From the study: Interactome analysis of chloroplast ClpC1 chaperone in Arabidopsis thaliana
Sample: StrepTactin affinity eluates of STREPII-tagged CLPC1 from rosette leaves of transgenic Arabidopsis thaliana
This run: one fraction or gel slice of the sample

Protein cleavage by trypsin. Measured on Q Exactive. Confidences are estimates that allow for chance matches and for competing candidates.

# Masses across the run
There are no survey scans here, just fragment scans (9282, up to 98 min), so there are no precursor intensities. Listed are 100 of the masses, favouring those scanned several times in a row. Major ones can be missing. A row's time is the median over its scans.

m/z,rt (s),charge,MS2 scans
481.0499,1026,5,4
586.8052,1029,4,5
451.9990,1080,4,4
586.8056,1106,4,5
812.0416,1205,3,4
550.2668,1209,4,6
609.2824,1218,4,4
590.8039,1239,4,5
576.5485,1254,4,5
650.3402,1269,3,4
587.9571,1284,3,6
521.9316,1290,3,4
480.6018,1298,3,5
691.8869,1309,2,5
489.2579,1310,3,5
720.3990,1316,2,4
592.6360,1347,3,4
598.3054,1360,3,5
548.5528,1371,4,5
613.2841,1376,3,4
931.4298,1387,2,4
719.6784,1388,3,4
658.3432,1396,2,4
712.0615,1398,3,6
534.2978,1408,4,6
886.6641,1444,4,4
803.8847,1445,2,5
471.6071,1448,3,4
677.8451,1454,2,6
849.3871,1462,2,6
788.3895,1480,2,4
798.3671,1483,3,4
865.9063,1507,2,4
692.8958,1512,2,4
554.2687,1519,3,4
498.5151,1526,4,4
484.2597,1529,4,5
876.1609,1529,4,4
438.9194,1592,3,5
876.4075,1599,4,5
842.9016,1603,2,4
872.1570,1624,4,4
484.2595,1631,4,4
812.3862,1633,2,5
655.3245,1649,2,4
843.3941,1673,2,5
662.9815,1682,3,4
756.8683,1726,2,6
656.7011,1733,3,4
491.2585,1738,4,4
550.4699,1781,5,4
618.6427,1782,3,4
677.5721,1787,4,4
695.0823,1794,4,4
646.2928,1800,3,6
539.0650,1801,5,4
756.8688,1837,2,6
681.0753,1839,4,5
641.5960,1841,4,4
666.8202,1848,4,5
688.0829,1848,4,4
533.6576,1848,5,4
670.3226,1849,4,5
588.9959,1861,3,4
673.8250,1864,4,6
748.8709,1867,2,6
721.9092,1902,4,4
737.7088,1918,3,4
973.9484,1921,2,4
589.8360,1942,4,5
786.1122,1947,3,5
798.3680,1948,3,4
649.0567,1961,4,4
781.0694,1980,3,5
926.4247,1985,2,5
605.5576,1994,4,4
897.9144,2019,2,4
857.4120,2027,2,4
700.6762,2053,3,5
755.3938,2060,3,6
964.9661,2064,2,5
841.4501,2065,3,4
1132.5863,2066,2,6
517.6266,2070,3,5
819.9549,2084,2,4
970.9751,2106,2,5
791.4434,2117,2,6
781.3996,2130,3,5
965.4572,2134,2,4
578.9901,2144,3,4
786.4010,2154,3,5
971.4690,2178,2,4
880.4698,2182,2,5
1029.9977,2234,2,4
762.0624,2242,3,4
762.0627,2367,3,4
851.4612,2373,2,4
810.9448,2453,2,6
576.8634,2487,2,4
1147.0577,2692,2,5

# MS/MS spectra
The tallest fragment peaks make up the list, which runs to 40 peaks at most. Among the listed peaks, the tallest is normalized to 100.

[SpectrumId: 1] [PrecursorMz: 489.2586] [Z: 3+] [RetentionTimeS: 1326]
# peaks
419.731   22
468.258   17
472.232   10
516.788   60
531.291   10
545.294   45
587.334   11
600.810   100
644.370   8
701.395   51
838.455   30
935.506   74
Interpretation: TFQGPPHGIQVER (almost certain)
Protein: Ribulose bisphosphate carboxylase large chain (rbcL, O03042)
Peak assignments: 600.810 y11-NH3++, 935.506 y8+, 516.788 y9++, 701.395 y6+, 545.294 y10++, 838.455 y7+, 419.731 y7++, 468.258 y8++, 531.291 y4+, 644.370 y5+

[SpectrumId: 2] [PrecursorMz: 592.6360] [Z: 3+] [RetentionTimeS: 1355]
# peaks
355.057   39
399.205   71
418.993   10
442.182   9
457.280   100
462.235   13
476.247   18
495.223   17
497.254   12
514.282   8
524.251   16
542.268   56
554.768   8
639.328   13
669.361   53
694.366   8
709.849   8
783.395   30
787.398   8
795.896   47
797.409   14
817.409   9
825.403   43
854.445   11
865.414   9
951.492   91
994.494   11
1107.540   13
Interpretation: KFEHPWPANPDPNVK (almost certain)
Protein: Acetyl-coenzyme A carboxylase carboxyl transferase subunit alpha, chloroplastic (CAC3, Q9LD43)
Peak assignments: 457.280 y4+, 951.492 y9+, 542.268 b4+, 669.361 y6+, 825.403 b6+, 783.395 y7+, 476.247 y9++, 495.223 int(PANPD), 797.409 a6+, 1107.540 b9+, 639.328 b5+, 497.254 b8++, 854.445 y8+, 514.282 a4+

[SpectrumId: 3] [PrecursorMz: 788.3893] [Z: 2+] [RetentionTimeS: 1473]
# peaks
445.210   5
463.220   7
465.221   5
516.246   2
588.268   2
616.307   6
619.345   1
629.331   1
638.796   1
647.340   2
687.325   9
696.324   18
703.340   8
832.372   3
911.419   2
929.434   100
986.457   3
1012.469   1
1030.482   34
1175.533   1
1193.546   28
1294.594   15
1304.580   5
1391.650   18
Interpretation: ALPTYTPESPGDATR (almost certain)
Protein: Transketolase-1, chloroplastic (TKL-1, Q8RWV0)
Peak assignments: 929.434 y9+, 1030.482 y10+, 1193.546 y11+, 696.324 y13++, 1391.650 y13+, 1294.594 y12+, 687.325 y13-H2O++, 703.340 y7+, 463.220 int(PTYT), 616.307 y6+, 445.210 y4-NH3+, 465.221 y9++, 588.268 y11-H2O++, 647.340 b6+, 911.419 y9-H2O+, 1175.533 y11-H2O+, 1012.469 y10-H2O+, 638.796 y12-H2O++, 629.331 b6-H2O+, 619.345 a6+

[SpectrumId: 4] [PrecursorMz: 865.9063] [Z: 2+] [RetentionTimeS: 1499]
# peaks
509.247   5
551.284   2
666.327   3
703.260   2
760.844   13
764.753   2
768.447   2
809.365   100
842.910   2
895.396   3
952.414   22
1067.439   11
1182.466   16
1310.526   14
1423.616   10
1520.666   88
Interpretation: LPPLQDDGPSSDNYGR (almost certain)
Protein: DEAD-box ATP-dependent RNA helicase 3, chloroplastic (RH3, Q8L7S8)
Peak assignments: 809.365 y15++, 1520.666 y14+, 952.414 y9+, 1182.466 y11+, 1310.526 y12+, 760.844 y14++, 1067.439 y10+, 1423.616 y13+, 509.247 y4+, 895.396 y8+, 551.284 int(PPLQD)

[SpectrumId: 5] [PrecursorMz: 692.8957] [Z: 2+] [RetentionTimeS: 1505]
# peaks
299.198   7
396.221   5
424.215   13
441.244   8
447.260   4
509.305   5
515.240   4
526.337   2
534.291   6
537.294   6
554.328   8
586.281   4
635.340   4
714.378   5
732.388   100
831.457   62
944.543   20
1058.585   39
Interpretation: AAALNIVPTSTGAAK (almost certain)
Protein: Glyceraldehyde-3-phosphate dehydrogenase GAPB, chloroplastic (GAPB, P25857) (or a close relative)
Peak assignments: 732.388 y8+, 831.457 y9+, 1058.585 y11+, 944.543 y10+, 424.215 b5-NH3+, 554.328 b6+, 441.244 b5+, 537.294 b6-NH3+, 534.291 y6+, 714.378 y8-H2O+, 635.340 y7+, 447.260 y5+, 526.337 a6+

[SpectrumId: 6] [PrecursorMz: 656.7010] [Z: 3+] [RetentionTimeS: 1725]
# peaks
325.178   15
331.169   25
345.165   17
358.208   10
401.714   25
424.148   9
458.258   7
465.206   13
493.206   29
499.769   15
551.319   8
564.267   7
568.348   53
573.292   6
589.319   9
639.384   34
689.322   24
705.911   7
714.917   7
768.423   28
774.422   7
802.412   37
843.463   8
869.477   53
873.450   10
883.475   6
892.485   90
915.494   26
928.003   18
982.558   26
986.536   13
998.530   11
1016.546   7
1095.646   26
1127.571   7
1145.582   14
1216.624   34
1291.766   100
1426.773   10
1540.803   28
Interpretation: IAPEEHPVLLTEAPLNPK (almost certain)
Protein: Actin-8 (ACT8, Q96293) (or a close relative)
Peak assignments: 1291.766 y12+, 892.485 y16++, 869.477 y8+, 568.348 y5+, 639.384 y6+, 493.206 int(PEEH), 768.423 y7+, 982.558 y9+, 1095.646 y10+, 689.322 int(PEEHPV), 928.003 y17++, 986.536 b9+, 873.450 b8+, 358.208 y3+, 551.319 y5-NH3+, 705.911 y13-H2O++, 714.917 y13++, 883.475 y16-H2O++

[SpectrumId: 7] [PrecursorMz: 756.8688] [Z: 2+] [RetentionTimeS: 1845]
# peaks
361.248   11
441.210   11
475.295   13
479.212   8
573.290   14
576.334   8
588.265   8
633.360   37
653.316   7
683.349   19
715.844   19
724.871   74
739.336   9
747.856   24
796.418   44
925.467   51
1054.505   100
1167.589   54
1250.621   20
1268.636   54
Interpretation: M[Oxidation]PTLEEYGTNLTK (almost certain)
Protein: Chaperone protein ClpC1, chloroplastic (CLPC1, Q9FI56) (or a close relative)
Peak assignments: 1054.505 y9+, 724.871 precursor-CH4SO++, 1167.589 y10+, 1268.636 y11+, 925.467 y8+, 796.418 y7+, 633.360 y6+, 747.856 precursor-H2O++, 1250.621 y11-H2O+, 683.349 y12++, 475.295 y4+, 361.248 y3+, 441.210 b4-H2O+, 576.334 y5+, 588.265 b5+, 653.316 b6-CH4SO+

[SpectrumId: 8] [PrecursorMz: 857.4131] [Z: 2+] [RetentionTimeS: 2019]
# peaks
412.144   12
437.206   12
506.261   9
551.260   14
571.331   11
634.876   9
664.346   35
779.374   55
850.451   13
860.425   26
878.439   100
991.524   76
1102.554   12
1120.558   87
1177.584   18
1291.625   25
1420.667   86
Interpretation: LGEHNIDVLEGNEQF (almost certain)
Protein: Trypsin (P00761, Sus scrofa), a common contaminant
Peak assignments: 878.439 b8+, 1120.558 b10+, 1420.667 b13+, 991.524 b9+, 779.374 b7+, 664.346 b6+, 860.425 b8-H2O+, 1291.625 b12+, 1177.584 b11+, 551.260 b5+, 1102.554 b10-H2O+, 437.206 b4+

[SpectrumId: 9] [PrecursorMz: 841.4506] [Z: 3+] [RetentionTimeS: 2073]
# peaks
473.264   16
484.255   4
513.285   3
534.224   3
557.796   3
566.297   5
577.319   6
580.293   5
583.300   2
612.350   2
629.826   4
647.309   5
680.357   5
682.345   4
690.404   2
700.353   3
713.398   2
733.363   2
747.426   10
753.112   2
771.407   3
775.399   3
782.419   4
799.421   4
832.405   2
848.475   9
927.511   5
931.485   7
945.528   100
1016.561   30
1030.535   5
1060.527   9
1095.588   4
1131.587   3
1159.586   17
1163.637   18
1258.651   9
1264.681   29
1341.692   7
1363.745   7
Interpretation: VETGM[Oxidation]IKPGMVVTFAPTGLTTEVK (almost certain)
Protein: Elongation factor 1-alpha 1 (A1, P0DH99)
Peak assignments: 945.528 y9+, 1016.561 y10+, 1264.681 y12+, 1163.637 y11+, 1159.586 b11+, 473.264 y9++, 747.426 y7+, 1060.527 b10+, 848.475 y8+, 1258.651 b12+, 1363.745 y13+, 1341.692 b13-H2O+, 577.319 y5+, 647.309 b6+, 927.511 y9-H2O+, 680.357 b13++, 580.293 b11++, 629.826 b12++, 1095.588 b11-CH4SO+, 1131.587 a11+, 534.224 b5+, 775.399 b7+, 690.404 y6+

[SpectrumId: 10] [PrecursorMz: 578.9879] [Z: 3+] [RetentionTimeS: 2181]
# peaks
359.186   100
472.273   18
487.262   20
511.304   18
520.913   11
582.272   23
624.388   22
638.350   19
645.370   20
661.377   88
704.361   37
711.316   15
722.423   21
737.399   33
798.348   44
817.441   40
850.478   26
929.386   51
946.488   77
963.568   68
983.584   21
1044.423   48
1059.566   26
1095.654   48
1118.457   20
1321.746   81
Interpretation: LDGQPELFIHIIPDK (highly likely)
Protein: Heat shock protein 90-2 (HSP90-2, P55737) (or a close relative)
Peak assignments: 359.186 y3+, 661.377 y11++, 1321.746 y11+, 1095.654 y9+, 737.399 b13++, 722.423 y6+, 511.304 int(LFIH), 472.273 y4+

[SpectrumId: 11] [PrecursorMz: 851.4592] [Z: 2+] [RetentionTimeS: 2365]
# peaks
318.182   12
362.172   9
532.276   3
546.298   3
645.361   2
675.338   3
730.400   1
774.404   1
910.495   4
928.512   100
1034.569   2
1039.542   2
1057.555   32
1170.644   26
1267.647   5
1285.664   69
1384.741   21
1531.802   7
Interpretation: AVFVDLEPTVIDEVR (almost certain)
Protein: Tubulin alpha-2 chain (TUBA2, B9DGT7) (or a close relative)
Peak assignments: 928.512 y8+, 1285.664 y11+, 1057.555 y9+, 1170.644 y10+, 1384.741 y12+, 318.182 b3+, 362.172 int(FVD), 1531.802 y13+, 1267.647 y11-H2O+, 910.495 y8-H2O+, 532.276 b5+, 645.361 b6+, 1039.542 y9-H2O+, 774.404 b7+

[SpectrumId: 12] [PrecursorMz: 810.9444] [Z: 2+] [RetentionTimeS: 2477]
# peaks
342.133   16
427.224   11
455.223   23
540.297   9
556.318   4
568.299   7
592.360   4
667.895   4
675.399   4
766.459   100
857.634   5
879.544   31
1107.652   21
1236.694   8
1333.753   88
Interpretation: TWPEDILPLQPVGR (highly likely)
Protein: Catalase-2 (CAT2, P25819)
Peak assignments: 766.459 y7+, 1333.753 y12+, 879.544 y8+, 1107.652 y10+, 342.133 int(PED), 1236.694 y11+, 568.299 int(PEDIL), 556.318 y5+

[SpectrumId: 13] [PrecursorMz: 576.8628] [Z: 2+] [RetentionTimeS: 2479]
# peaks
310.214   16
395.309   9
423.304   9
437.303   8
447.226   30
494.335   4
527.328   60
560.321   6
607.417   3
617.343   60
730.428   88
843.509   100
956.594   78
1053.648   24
Interpretation: VPLILGIWGGK (almost certain)
Protein: Ribulose bisphosphate carboxylase/oxygenase activase, chloroplastic (RCA, P10896)
Peak assignments: 843.509 y8+, 730.428 y7+, 956.594 y9+, 617.343 y6+, 527.328 y10++, 1053.648 y10+, 310.214 b3+, 560.321 y5+, 494.335 int(PLILG), 607.417 int(PLILGI)

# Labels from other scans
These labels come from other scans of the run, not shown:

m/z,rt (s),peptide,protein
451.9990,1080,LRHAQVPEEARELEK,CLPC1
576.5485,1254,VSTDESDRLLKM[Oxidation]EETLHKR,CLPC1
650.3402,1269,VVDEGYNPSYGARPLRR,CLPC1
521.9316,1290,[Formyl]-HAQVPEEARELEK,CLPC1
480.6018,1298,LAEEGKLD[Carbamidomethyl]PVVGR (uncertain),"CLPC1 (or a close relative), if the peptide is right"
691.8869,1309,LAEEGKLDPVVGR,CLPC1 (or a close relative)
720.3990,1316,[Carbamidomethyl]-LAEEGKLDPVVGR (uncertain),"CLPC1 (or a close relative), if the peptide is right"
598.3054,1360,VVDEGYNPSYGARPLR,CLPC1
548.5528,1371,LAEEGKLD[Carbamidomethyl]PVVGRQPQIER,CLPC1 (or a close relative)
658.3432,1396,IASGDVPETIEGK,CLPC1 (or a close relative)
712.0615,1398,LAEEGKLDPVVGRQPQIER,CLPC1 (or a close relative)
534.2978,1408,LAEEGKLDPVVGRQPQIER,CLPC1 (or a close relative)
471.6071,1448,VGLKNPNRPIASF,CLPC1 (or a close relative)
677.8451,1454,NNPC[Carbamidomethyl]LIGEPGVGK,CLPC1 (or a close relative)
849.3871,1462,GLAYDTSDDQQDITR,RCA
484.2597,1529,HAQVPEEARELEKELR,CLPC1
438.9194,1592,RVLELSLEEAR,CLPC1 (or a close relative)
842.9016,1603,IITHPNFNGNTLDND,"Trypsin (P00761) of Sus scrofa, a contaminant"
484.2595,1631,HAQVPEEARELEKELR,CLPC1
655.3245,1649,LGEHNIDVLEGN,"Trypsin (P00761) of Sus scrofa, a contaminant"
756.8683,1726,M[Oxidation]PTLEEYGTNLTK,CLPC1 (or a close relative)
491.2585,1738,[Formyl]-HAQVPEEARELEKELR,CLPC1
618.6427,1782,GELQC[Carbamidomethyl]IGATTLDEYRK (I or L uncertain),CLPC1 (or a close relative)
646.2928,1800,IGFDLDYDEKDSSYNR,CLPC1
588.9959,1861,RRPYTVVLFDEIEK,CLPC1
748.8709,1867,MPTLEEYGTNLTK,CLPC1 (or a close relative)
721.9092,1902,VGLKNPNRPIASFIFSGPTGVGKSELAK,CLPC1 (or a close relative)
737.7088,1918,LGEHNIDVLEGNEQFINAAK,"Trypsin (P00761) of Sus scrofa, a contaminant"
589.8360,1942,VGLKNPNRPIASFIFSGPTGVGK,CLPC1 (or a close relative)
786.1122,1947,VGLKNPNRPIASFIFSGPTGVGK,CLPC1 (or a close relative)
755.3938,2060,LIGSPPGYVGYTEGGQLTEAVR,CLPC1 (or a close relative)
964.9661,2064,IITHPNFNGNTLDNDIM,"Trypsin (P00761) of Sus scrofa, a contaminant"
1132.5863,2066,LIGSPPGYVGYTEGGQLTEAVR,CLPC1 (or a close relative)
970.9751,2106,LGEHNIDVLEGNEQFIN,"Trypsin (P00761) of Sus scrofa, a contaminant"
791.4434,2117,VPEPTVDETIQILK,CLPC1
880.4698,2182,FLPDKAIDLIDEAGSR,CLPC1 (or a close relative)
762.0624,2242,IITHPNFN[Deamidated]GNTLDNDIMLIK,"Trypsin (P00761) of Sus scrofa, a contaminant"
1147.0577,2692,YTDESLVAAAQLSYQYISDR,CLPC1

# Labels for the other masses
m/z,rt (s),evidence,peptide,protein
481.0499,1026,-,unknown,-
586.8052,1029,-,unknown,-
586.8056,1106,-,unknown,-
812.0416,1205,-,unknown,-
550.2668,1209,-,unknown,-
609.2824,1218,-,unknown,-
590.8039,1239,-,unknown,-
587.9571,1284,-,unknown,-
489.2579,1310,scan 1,TFQGPPHGIQVER,rbcL
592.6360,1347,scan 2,KFEHPWPANPDPNVK,CAC3
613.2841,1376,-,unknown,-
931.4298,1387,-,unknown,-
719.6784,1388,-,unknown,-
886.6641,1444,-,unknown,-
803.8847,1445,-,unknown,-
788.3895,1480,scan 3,ALPTYTPESPGDATR,TKL-1
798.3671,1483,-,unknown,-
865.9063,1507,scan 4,LPPLQDDGPSSDNYGR,RH3
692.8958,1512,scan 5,AAALNIVPTSTGAAK,GAPB (or a close relative)
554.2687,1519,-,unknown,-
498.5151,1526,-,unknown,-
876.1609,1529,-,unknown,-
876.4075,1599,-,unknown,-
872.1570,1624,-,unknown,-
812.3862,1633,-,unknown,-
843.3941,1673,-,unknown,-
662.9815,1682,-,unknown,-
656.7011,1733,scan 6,IAPEEHPVLLTEAPLNPK,ACT8 (or a close relative)
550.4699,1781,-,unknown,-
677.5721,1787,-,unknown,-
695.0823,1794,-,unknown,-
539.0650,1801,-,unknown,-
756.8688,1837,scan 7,M[Oxidation]PTLEEYGTNLTK,CLPC1 (or a close relative)
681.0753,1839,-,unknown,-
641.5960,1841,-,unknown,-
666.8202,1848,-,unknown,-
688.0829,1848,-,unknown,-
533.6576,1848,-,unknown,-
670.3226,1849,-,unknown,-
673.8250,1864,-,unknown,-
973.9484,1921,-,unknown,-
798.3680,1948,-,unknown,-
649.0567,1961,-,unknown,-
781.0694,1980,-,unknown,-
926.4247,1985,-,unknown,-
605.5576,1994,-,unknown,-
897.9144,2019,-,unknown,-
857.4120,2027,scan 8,LGEHNIDVLEGNEQF,"Trypsin (P00761) of Sus scrofa, a contaminant"
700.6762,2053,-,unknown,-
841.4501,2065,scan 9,VETGM[Oxidation]IKPGMVVTFAPTGLTTEVK,A1
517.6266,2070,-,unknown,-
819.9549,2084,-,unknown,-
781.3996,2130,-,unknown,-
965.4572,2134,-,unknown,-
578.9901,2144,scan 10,LDGQPELFIHIIPDK,HSP90-2 (or a close relative)
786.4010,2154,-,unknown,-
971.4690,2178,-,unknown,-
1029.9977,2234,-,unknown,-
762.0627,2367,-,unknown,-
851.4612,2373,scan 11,AVFVDLEPTVIDEVR,TUBA2 (or a close relative)
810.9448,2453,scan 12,TWPEDILPLQPVGR,CAT2
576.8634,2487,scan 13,VPLILGIWGGK,RCA

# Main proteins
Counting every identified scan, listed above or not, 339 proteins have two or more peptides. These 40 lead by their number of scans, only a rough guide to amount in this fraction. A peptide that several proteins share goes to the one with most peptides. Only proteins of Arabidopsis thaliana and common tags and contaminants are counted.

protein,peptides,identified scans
"Chaperone protein ClpC1, chloroplastic (CLPC1, Q9FI56)",94,484
"Trypsin (P00761, Sus scrofa), a common contaminant",24,89
"Ribulose bisphosphate carboxylase/oxygenase activase, chloroplastic (RCA, P10896)",18,51
"Ribulose bisphosphate carboxylase large chain (rbcL, O03042)",20,47
"Clathrin heavy chain 1 (CHC1, Q0WNJ6)",26,37
"Transketolase-1, chloroplastic (TKL-1, Q8RWV0)",17,36
"Magnesium-chelatase subunit ChlH, chloroplastic (CHLH, Q9FNB0)",25,35
"Presequence protease 1, chloroplastic/mitochondrial (PREP1, Q9LJL3)",24,35
"Lipoxygenase 2, chloroplastic (LOX2, P38418)",17,26
"Catalase-3 (CAT3, Q42547)",10,25
"Glutamate synthase 1 [NADH], chloroplastic (GLT1, Q9LV03)",19,24
"Heat shock 70 kDa protein 6, chloroplastic (HSP70-6, Q9STW6)",14,24
"Elongation factor 1-alpha 1 (A1, P0DH99)",10,24
"Acetyl-CoA carboxylase 2 (ACC2, F4I1L3)",20,22
"ATP synthase subunit alpha, chloroplastic (atpA, P56757)",12,22
"Stromal processing peptidase, chloroplastic (SPP, Q9FIH8)",14,21
"Alanine-tRNA ligase, putative (DUF760) (At1g48450, Q9LP80)",12,21
"Brefeldin A-inhibited guanine nucleotide-exchange protein 5 (BIG5, F4IXW2)",12,20
"At4g22010 (SKS4, O65449)",9,20
"Tripeptidyl-peptidase 2 (TPP2, F4JVN6)",16,19
"Acetyl-coenzyme A carboxylase carboxyl transferase subunit alpha, chloroplastic (CAC3, Q9LD43)",14,19
"Phosphoglycerate kinase 1, chloroplastic (PGK1, Q9LD57)",13,19
"Heat shock protein 90-2 (HSP90-2, P55737) (or a close relative)",11,19
"Tubulin beta-7 chain (TUBB7, P29515)",11,19
"Heat shock protein 90-5, chloroplastic (HSP90-5, Q9SIF2)",14,18
"Cell division control protein 48 homolog A (CDC48A, P54609)",12,18
"Coatomer subunit alpha-2 (At2g21390, Q9SJT9)",12,18
"Carbamoyl phosphate synthase arginine-specific large chain, chloroplastic (CARB, Q42601)",12,17
"Alpha-glucan phosphorylase 2, cytosolic (PHS2, Q9SD76)",9,17
"Alpha-amylase 3, chloroplastic (AMY3, Q94A41)",14,16
"Ubiquitin C-terminal hydrolase 12 (UBP12, Q9FPT1)",14,16
"Ferredoxin-dependent glutamate synthase 1, chloroplastic/mitochondrial (GLU1, Q9ZNZ7)",13,16
"4-hydroxy-3-methylbut-2-en-1-yl diphosphate synthase (ferredoxin), chloroplastic (ISPG, F4K0E8)",12,16
"Glyceraldehyde-3-phosphate dehydrogenase GAPA1, chloroplastic (GAPA1, P25856)",10,16
"phosphoglucomutase (alpha-D-glucose-1,6-bisphosphate-dependent) (AT9943_LOCUS2029, A0A7G2DSK9)",10,16
"Tubulin alpha-2 chain (TUBA2, B9DGT7)",8,16
"Chaperone protein ClpC2, chloroplastic (CLPC2, Q9SXJ7)",8,16
"Keratin, type II cytoskeletal 1 (KRT1, P04264, Homo sapiens), a common contaminant",13,15
"UDP-glucose:glycoprotein glucosyltransferase (UGGT, Q0WL80)",12,15
"Chaperonin 60 subunit beta 2, chloroplastic (CPN60B2, Q9LJE4)",11,15